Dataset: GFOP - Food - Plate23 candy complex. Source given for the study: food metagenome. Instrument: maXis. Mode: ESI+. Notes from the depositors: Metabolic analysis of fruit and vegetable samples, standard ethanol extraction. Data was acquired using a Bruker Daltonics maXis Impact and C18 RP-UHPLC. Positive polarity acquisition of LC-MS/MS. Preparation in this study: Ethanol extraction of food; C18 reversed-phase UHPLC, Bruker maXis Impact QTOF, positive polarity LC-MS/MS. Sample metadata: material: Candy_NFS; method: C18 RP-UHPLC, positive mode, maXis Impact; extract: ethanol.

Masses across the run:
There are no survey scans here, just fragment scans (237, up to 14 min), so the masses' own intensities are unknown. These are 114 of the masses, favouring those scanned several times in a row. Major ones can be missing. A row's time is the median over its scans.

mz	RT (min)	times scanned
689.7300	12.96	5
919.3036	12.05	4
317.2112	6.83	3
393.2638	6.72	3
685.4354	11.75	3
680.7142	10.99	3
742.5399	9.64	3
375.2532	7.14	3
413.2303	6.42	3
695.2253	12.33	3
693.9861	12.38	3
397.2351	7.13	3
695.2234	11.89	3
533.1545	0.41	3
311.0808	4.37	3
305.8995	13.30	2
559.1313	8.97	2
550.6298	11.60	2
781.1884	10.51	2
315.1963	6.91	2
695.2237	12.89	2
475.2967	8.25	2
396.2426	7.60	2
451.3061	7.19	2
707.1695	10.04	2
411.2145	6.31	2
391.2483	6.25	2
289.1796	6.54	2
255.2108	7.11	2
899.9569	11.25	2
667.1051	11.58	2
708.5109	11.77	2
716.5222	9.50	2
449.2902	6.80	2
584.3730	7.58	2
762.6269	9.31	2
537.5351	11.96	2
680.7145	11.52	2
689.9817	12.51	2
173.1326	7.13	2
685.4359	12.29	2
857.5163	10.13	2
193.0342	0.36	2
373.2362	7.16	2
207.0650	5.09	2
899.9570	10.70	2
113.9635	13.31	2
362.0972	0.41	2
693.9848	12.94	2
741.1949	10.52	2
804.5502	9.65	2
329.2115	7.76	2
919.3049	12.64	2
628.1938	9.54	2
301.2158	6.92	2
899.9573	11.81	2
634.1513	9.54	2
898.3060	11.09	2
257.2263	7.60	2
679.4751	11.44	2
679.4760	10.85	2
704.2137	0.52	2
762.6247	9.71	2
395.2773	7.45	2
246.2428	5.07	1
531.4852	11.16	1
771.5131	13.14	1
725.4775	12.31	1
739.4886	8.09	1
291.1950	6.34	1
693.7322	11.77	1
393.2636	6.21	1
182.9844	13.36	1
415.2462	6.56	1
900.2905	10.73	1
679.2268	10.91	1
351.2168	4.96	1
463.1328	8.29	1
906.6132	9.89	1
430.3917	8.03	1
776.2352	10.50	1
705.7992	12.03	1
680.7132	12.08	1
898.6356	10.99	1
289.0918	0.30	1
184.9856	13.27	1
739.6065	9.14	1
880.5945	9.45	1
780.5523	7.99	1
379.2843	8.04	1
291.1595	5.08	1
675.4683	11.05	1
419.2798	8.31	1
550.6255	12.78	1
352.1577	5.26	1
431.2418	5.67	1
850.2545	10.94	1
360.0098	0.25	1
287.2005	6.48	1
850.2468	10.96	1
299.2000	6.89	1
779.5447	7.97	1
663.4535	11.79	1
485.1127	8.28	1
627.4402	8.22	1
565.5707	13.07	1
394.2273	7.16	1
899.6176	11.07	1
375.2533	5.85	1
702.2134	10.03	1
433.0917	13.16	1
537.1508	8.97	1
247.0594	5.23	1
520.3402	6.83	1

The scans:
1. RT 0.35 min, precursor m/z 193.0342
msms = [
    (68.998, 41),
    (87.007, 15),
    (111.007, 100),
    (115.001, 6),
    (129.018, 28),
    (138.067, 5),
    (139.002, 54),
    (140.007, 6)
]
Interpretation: Putatively Citric acid (C6H8O7, [M+H]+): O=C(O)CC(O)(CC(=O)O)C(=O)O No standard was run, so an isomer is possible. Compound class: Carboxylic acids and derivatives.
Peak assignments:
  129.018: C5H5O4+ (CH2O2 + H2O lost)
  111.007: C5H3O3+
  87.007: C3H3O3+
  68.998: C3HO2+

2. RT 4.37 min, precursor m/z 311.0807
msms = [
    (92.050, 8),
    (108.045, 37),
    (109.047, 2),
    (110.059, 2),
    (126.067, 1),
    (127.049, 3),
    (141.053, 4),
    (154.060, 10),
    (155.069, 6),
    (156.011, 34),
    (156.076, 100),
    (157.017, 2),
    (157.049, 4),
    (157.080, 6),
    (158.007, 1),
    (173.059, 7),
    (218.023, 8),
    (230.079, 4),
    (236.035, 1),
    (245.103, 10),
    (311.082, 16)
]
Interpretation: Likely Sulfadimethoxine, COc1cc(NS(=O)(=O)c2ccc(N)cc2)nc(OC)n1 (C12H14N4O4S, [M+H]+). Estimated probability 0.79. Likely class: Benzene and substituted derivatives.
Ranked candidates for C12H14N4O4S [M+H]+:
  Sulfadimethoxine, COc1cc(NS(=O)(=O)c2ccc(N)cc2)nc(OC)n1 0.79
  sulphamoprine, COc1cc(OC)nc(NS(=O)(=O)c2ccc(N)cc2)n1 0.09
  Sulfadoxine, COc1ncnc(NS(=O)(=O)c2ccc(N)cc2)c1OC 0.05
  not listed 0.07
Peak assignments:
  311.082: precursor
  245.103: C12H13N4O2+ (H2O2S lost)
  218.023: C6H8N3O4S+ from *S(=O)(=O)Nc1cc(OC)nc(OC)n1
  157.049: C7H9O4+
  156.076: C6H10N3O2+ from *Nc1cc(OC)nc(OC)n1
  156.011: C6H6NO2S+ from *S(=O)(=O)c1ccc(N)cc1
  154.060: C6H8N3O2+ from *Nc1cc(OC)nc(OC)n1
  108.045: C6H6NO+
  92.050: C6H6N+ from *c1ccc(N)cc1

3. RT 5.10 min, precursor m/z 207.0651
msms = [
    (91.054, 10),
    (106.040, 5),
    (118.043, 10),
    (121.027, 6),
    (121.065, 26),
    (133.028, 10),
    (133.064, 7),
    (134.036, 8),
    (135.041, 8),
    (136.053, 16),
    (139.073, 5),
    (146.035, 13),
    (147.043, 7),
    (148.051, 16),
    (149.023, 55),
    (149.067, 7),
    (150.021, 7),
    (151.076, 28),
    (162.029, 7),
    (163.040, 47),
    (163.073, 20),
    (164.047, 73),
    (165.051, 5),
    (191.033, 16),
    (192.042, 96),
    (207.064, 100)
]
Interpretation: Level 2: Citropten | C11H10O4 | [M+H]+ | COc1cc(OC)c2ccc(=O)oc2c1. Class: Coumarins and derivatives.
Peak assignments:
  207.064: precursor
  192.042: C10H8O4+•
  191.033: C10H7O4+ (CH4 lost)
  164.047: C9H8O3+•
  163.040: C9H7O3+ (C2H4O lost)
  151.076: C9H11O2+ (C2O2 lost)
  149.023: C8H5O3+ (C3H6O lost)
  148.051: C9H8O2+•
  136.053: C8H8O2+•
  133.064: C9H9O+ (C2H2O3 lost)
  133.028: C8H5O2+ (C3H6O2 lost)
  121.065: C8H9O+ (C3H2O3 lost)

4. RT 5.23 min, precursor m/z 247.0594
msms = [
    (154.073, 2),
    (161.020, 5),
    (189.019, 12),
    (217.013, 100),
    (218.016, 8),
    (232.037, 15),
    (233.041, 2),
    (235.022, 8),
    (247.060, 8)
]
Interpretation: Putatively Isopimpinellin (C13H10O5, [M+H]+): COc1c2ccoc2c(OC)c2oc(=O)ccc12. Belongs to Phenylpropanoids and polyketides > Coumarins and derivatives.
Peak assignments:
  247.060: precursor
  232.037: C12H8O5+•

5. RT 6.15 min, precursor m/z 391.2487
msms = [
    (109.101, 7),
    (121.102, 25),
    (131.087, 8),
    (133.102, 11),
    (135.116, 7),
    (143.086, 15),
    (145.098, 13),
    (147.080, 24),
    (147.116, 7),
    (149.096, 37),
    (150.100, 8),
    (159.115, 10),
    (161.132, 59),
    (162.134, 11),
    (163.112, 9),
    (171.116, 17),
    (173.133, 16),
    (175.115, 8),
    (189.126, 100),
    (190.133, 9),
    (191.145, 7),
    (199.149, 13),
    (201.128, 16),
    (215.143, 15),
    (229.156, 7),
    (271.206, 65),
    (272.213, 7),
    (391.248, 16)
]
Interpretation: C23H35O5+; most likely C23H34O5 as [M+H]+. No structure assigned. Estimated probability 0.74. Likely class: Prenol lipids.
Peak assignments:
  391.248: precursor
  271.206: C19H27O+
  215.143: C15H19O+
  201.128: C14H17O+
  199.149: C15H19+
  189.126: C13H17O+
  171.116: C13H15+
  163.112: C11H15O+
  161.132: C12H17+
  149.096: C10H13O+
  147.116: C11H15+
  147.080: C10H11O+
  143.086: C11H11+
  135.116: C10H15+
  133.102: C10H13+
  121.102: C9H13+
  109.101: C8H13+

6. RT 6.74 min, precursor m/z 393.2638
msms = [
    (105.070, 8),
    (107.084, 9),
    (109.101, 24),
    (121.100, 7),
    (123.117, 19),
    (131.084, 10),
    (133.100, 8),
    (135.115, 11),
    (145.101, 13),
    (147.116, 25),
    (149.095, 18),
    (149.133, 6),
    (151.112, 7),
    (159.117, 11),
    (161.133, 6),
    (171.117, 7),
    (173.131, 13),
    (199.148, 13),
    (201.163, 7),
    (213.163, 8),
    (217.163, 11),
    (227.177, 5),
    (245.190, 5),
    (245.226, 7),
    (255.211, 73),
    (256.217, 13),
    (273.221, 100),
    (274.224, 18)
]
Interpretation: C23H37O5+; most likely C23H36O5 as [M+H]+. No structure assigned. Estimated probability 0.96.
Peak assignments:
  273.221: C19H29O+
  255.211: C19H27+
  245.226: C18H29+
  245.190: C17H25O+
  213.163: C16H21+
  201.163: C15H21+
  199.148: C15H19+
  173.131: C13H17+
  171.117: C13H15+
  161.133: C12H17+
  159.117: C12H15+
  151.112: C10H15O+
  149.133: C11H17+
  149.095: C10H13O+
  147.116: C11H15+
  145.101: C11H13+
  123.117: C9H15+
  121.100: C9H13+
  109.101: C8H13+
  105.070: C8H9+

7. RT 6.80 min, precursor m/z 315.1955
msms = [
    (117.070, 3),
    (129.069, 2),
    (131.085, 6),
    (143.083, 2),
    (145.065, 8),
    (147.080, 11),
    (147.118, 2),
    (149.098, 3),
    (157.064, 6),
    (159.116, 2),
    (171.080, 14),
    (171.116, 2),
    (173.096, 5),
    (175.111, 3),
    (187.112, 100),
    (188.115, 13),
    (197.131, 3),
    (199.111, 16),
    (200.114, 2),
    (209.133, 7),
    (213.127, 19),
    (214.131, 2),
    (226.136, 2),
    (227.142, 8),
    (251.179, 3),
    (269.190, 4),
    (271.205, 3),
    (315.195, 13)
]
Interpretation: [M+H]+, C20H26O3, CC(C)c1ccc2c(c1)C(=O)CC1C(C)(C(=O)O)CCCC21C, 1,4a-dimethyl-9-oxo-7-propan-2-yl-3,4,10,10a-tetrahydro-2H-phenanthrene-1-carboxylic acid [level 2]. Class: Lipids and lipid-like molecules > Prenol lipids.
Peak assignments:
  315.195: precursor
  271.205: C19H27O+ (CO2 lost)
  269.190: C19H25O+ (CH2O2 lost)
  251.179: C19H23+ (CH2O2 + H2O lost)
  227.142: C16H19O+ (C4H8O2 lost)
  213.127: C15H17O+
  209.133: C16H17+
  199.111: C14H15O+
  187.112: C13H15O+
  175.111: C12H15O+
  173.096: C12H13O+
  171.116: C13H15+
  171.080: C12H11O+
  159.116: C12H15+
  157.064: C11H9O+
  147.080: C10H11O+
  145.065: C10H9O+
  131.085: C10H11+
  129.069: C10H9+
  117.070: C9H9+

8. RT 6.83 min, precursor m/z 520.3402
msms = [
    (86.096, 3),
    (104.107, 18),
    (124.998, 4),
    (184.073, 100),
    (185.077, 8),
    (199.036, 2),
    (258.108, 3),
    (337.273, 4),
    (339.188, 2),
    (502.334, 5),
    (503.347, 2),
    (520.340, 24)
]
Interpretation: Lipid: LPC 18:2 (C26H50NO7P, [M+H]+).
Peak assignments:
  520.340: precursor
  337.273: C21H37O3+
  184.073: C5H15NO4P+
  104.107: C5H14NO+

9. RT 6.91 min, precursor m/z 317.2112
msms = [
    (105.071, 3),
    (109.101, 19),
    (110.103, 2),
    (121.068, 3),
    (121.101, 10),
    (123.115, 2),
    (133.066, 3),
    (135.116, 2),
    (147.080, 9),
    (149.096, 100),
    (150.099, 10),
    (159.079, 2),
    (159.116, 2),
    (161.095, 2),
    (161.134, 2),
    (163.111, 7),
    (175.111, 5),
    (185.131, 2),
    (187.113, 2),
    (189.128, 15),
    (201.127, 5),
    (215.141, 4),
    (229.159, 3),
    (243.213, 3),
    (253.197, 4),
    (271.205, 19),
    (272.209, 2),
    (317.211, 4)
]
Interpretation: C20H29O3+; most likely C20H28O3 as [M+H]+. No structure assigned. Estimated probability 0.97. Likely class: Prenol lipids.
Ranked candidates for C20H28O3 [M+H]+:
  CC(C)C1C=CC2=C(CCC3C(C)(C(=O)O)CCCC23C)C1=O 0.44
  C=CC1(C)CC2CCC3C(C)(C(=O)O)CCCC3(C)C2=CC1=O 0.13
  CC(C)C1=CC2=CCC3C(C)(C(=O)O)CCCC3(C)C2CC1=O 0.11
  C=C1C(=O)C23CCC1CC2C1(C)CCCC(C)(C(=O)O)C1CC3 0.07
  CC1=CC23CCC4C(C)(C(=O)O)CCCC4(C)C2CC1C(=O)C3 0.04
  not listed 0.21
Peak assignments:
  317.211: precursor
  271.205: C19H27O+ (CH2O2 lost)
  201.127: C14H17O+
  189.128: C13H17O+
  175.111: C12H15O+
  163.111: C11H15O+
  149.096: C10H13O+
  147.080: C10H11O+
  121.101: C9H13+
  109.101: C8H13+

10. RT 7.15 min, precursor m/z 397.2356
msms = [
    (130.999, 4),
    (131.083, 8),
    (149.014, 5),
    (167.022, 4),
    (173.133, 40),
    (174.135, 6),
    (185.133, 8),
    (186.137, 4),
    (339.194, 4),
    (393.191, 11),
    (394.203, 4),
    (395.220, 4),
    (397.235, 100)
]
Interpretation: C23H34NaO4+; most likely C23H34O4 as [M+Na]+. No structure assigned. Estimated probability 0.76.
Ranked candidates for C23H34O4 [M+Na]+:
  Calcitroate, C=C1C(=CC=C2CCCC3(C)C2CCC3C(C)CC(=O)O)CC(O)CC1O 0.23
  Digitoxigenin, CC12CCC(O)CC1CCC1C2CCC2(C)C(C3=CC(=O)OC3)CCC12O 0.09
  CC1(C2CC=C3C4CC(O)C56CC5CCC6(C)C4CC(O)C32C)OCCO1 0.05
  not listed 0.63
Peak assignments:
  397.235: precursor
  185.133: C14H17+
  173.133: C13H17+

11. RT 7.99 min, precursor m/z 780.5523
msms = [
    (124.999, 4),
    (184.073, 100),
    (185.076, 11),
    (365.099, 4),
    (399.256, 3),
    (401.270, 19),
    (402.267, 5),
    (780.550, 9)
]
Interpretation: Lipid: PC 36:5 (C44H78NO8P, [M+H]+). Sum composition; the individual chains are not resolved.
Peak assignments:
  780.550: precursor
  184.073: C5H15NO4P+

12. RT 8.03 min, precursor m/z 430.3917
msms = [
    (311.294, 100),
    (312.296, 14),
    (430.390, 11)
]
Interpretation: [M]+ of C25H52NO4; a weak lead is bis(2-hydroxyethyl)-methyl-(2-octadecanoyloxyethyl)azanium, CCCCCCCCCCCCCCCCCC(=O)OCC[N+](C)(CCO)CCO or something close to it. Estimated probability 0.62.
Peak assignments:
  430.390: precursor
  311.294: C20H39O2+

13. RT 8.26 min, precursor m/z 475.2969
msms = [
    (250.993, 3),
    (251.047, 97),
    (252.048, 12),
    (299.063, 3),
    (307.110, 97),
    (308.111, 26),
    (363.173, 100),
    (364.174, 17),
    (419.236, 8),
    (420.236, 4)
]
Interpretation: C28H44O4P+; most likely C28H43O4P as [M+H]+. No structure assigned. Estimated probability 0.90. Likely class: Organic phosphoric acids and derivatives.
Peak assignments:
  419.236: C24H36O4P+ (C4H8 lost)
  363.173: C20H28O4P+
  307.110: C16H20O4P+
  251.047: C12H12O4P+

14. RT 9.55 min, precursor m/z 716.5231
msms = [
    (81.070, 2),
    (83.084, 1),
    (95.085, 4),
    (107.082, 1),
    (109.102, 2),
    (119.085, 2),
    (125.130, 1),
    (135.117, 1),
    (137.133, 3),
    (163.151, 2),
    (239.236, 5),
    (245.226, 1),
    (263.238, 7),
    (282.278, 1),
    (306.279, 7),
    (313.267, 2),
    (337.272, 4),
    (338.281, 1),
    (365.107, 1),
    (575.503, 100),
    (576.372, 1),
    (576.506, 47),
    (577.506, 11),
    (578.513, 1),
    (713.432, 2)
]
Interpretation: phosphatidylethanolamine; PE 34:2; C39H74NO8P; [M+H]+. Only the total of carbons and double bonds is known.
Peak assignments:
  575.503: C37H67O4+
  306.279: C20H36NO+
  263.238: C18H31O+
  239.236: C16H31O+

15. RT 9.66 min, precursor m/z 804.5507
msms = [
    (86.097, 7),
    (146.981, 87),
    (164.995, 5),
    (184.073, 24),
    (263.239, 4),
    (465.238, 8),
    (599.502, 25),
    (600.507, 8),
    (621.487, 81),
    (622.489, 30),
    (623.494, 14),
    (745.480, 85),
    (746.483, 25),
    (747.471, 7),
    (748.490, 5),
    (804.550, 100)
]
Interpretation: A weak lead: PC 36:4, C44H80NO8P, [M+Na]+. Estimated probability 0.60.
Peak assignments:
  804.550: precursor
  745.480: C41H71NaO8P+ (C3H9N lost)
  146.981: C2H5NaO4P+
  86.097: C5H12N+

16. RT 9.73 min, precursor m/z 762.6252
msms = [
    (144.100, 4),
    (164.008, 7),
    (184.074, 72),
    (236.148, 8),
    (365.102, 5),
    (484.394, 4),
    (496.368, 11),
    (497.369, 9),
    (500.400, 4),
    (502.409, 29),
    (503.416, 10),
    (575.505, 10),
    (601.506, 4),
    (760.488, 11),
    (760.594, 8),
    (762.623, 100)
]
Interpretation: DGTS or DGTA betaine lipid; DGTS 36:3; C46H83NO7; [M+H]+. Only the total of carbons and double bonds is known.
Peak assignments:
  762.623: precursor
  575.505: C37H67O4+
  502.409: C28H56NO6+
  497.369: C28H51NO6+•
  236.148: C10H22NO5+

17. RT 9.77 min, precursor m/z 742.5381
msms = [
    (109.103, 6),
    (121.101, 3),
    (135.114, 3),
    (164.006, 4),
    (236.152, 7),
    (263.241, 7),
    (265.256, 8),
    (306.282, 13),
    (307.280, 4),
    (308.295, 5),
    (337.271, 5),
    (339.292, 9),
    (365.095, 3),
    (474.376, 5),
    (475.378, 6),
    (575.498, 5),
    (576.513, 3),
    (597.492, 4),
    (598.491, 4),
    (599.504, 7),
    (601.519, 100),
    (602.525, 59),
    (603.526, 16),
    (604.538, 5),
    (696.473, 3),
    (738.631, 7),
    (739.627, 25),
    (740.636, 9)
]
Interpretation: phosphatidylethanolamine; PE 36:3; C41H76NO8P; [M+H]+. Only the total of carbons and double bonds is known.
Peak assignments:
  602.525: C35H73NO4P+
  601.519: C39H69O4+
  599.504: C39H67O4+
  475.378: C30H51O4+
  337.271: C21H37O3+
  308.295: C20H38NO+

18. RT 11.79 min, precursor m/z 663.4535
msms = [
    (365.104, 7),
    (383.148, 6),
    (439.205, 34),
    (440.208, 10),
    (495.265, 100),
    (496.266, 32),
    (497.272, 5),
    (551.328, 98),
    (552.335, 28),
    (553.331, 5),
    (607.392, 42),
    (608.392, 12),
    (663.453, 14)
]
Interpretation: [M+H]+ of Tris(2,4-di-tert-butylphenyl)phosphate (C42H63O4P); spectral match. c1(C(C)(C)C)ccc(OP(=O)(Oc2ccc(C(C)(C)C)cc2C(C)(C)C)Oc2ccc(C(C)(C)C)cc2C(C)(C)C)c(C(C)(C)C)c1 No standard was run, so an isomer is possible. Belongs to Organic acids and derivatives > Organic phosphoric acids and derivatives.
Peak assignments:
  663.453: precursor
  607.392: C38H56O4P+ (C4H8 lost)
  552.335: C34H49O4P+•
  551.328: C34H48O4P+
  495.265: C30H40O4P+

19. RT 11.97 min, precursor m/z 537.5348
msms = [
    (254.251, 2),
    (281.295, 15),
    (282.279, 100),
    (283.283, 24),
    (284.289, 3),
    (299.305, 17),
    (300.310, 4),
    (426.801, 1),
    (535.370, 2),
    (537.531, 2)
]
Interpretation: [M+H]+ of C34H68N2O2; a weak lead is N-[2-(hexadecanoylamino)ethyl]hexadecanamide, CCCCCCCCCCCCCCCC(=O)NCCNC(=O)CCCCCCCCCCCCCCC or something close to it. Estimated probability 0.68. Likely class: Fatty Acyls.
Peak assignments:
  537.531: precursor
  299.305: C18H39N2O+
  282.279: C18H36NO+
  281.295: C18H37N2+

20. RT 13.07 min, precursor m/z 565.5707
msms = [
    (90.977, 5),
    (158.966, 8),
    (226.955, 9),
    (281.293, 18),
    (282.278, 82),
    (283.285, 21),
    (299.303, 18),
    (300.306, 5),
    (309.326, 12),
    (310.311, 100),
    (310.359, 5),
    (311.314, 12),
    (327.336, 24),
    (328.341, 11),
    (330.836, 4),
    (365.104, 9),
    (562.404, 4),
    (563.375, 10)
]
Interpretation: [M+H]+ of C36H72N2O2; probably N-[2-(hexadecanoylamino)ethyl]octadecanamide, CCCCCCCCCCCCCCCCCC(=O)NCCNC(=O)CCCCCCCCCCCCCCC or a near isomer. Estimated probability 0.72.
Peak assignments:
  327.336: C20H43N2O+
  310.311: C20H40NO+
  309.326: C20H41N2+
  282.278: C18H36NO+
  281.293: C18H37N2+

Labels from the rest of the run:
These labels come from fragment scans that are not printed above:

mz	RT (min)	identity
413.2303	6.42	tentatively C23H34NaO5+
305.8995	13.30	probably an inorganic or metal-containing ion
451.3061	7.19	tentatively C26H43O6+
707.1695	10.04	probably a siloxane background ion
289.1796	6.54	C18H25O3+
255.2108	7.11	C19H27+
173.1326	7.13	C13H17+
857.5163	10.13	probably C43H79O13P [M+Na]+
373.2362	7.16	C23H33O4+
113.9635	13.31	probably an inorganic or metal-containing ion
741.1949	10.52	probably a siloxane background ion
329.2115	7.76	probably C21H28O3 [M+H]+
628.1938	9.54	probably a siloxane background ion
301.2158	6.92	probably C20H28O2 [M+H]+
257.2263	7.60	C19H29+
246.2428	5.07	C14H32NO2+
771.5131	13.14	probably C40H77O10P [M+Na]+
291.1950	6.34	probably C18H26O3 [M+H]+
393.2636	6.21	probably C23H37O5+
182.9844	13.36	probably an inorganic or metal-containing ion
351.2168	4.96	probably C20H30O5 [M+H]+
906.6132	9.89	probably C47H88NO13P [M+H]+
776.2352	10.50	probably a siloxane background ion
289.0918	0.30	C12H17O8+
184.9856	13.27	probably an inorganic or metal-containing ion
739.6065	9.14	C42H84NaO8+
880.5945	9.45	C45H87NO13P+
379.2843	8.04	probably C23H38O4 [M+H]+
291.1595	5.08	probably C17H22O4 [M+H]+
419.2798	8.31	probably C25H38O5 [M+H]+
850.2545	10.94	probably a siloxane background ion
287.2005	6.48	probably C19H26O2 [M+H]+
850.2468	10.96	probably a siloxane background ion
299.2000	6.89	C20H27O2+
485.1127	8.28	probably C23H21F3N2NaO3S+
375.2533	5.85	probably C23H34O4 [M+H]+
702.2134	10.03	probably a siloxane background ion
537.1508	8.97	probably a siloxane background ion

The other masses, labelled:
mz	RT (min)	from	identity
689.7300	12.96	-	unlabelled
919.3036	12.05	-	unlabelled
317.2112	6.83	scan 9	probably C20H28O3 [M+H]+
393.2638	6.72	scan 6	probably C23H36O5 [M+H]+
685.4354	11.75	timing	probably [M+Na]+ of the molecule that gives 663.4535 (putatively Tris(2,4-di-tert-butylphenyl)phosphate), usually a lab contaminant
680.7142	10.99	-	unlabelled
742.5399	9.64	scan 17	PE 36:3, C41H76NO8P [M+H]+
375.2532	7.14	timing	probably [M+H]+ of the molecule that gives 397.2351 (C23H34O4)
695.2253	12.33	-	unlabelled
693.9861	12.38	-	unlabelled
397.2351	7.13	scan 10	probably C23H34O4 [M+Na]+
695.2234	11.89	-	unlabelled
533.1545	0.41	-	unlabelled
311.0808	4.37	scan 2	likely Sulfadimethoxine, C12H14N4O4S [M+H]+, often an added standard
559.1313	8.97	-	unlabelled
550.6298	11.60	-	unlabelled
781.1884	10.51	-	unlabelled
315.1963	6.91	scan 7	putatively 1,4a-dimethyl-9-oxo-7-propan-2-yl-3,4,10,10a-tetrahydro-2H-phenanthrene-1-carboxylic acid, C20H26O3 [M+H]+
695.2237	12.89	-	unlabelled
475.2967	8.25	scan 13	probably C28H43O4P [M+H]+
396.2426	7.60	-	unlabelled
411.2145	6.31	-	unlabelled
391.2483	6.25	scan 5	probably C23H34O5 [M+H]+
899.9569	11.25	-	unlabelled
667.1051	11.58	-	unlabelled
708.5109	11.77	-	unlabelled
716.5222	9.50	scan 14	PE 34:2, C39H74NO8P [M+H]+
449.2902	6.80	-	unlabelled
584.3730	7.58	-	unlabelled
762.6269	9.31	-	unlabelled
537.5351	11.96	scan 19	tentatively N-[2-(hexadecanoylamino)ethyl]hexadecanamide or an isomer, C34H68N2O2 [M+H]+, usually a lab contaminant
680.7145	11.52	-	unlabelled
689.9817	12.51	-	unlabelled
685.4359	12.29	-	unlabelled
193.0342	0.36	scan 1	putatively Citric acid, C6H8O7 [M+H]+
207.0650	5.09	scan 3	putatively Citropten, C11H10O4 [M+H]+
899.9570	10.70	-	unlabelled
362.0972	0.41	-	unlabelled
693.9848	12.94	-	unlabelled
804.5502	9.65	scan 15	tentatively PC 36:4, C44H80NO8P [M+Na]+
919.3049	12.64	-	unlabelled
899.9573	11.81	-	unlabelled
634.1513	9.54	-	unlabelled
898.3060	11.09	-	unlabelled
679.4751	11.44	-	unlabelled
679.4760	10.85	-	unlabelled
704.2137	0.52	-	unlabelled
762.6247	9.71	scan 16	DGTS 36:3, C46H83NO7 [M+H]+
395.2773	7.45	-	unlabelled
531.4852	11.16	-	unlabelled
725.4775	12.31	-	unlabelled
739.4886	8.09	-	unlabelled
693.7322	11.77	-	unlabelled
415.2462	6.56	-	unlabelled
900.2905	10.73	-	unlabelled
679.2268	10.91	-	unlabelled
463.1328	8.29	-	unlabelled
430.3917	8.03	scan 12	tentatively bis(2-hydroxyethyl)-methyl-(2-octadecanoyloxyethyl)azanium or an isomer, C25H52NO4 [M]+, usually a lab contaminant
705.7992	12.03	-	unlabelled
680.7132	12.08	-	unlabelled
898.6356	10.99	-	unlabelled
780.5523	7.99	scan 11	PC 36:5, C44H78NO8P [M+H]+
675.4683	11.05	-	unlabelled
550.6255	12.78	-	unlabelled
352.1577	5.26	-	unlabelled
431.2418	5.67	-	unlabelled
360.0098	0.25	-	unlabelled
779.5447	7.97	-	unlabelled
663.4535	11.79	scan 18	putatively Tris(2,4-di-tert-butylphenyl)phosphate, C42H63O4P [M+H]+, usually a lab contaminant
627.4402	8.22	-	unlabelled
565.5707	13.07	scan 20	likely N-[2-(hexadecanoylamino)ethyl]octadecanamide or an isomer, C36H72N2O2 [M+H]+, usually a lab contaminant
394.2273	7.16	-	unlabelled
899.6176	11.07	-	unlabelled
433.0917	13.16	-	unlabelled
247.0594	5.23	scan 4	putatively Isopimpinellin, C13H10O5 [M+H]+
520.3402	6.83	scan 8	LPC 18:2, C26H50NO7P [M+H]+

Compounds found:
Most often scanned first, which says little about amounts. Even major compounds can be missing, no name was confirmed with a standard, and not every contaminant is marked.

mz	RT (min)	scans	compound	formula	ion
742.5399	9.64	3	PE 36:3	C41H76NO8P	[M+H]+
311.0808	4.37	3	likely Sulfadimethoxine, often an added standard	C12H14N4O4S	[M+H]+
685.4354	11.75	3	putatively Tris(2,4-di-tert-butylphenyl)phosphate, usually a lab contaminant	C42H63O4P	probably [M+Na]+
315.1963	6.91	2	putatively 1,4a-dimethyl-9-oxo-7-propan-2-yl-3,4,10,10a-tetrahydro-2H-phenanthrene-1-carboxylic acid	C20H26O3	[M+H]+
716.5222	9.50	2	PE 34:2	C39H74NO8P	[M+H]+
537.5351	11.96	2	tentatively N-[2-(hexadecanoylamino)ethyl]hexadecanamide or an isomer, usually a lab contaminant	C34H68N2O2	[M+H]+
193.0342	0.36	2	putatively Citric acid	C6H8O7	[M+H]+
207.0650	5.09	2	putatively Citropten	C11H10O4	[M+H]+
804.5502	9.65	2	tentatively PC 36:4	C44H80NO8P	[M+Na]+
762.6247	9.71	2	DGTS 36:3	C46H83NO7	[M+H]+
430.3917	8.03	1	tentatively bis(2-hydroxyethyl)-methyl-(2-octadecanoyloxyethyl)azanium or an isomer, usually a lab contaminant	C25H52NO4	[M]+
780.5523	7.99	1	PC 36:5	C44H78NO8P	[M+H]+
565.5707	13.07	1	likely N-[2-(hexadecanoylamino)ethyl]octadecanamide or an isomer, usually a lab contaminant	C36H72N2O2	[M+H]+
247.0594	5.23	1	putatively Isopimpinellin	C13H10O5	[M+H]+
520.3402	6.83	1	LPC 18:2	C26H50NO7P	[M+H]+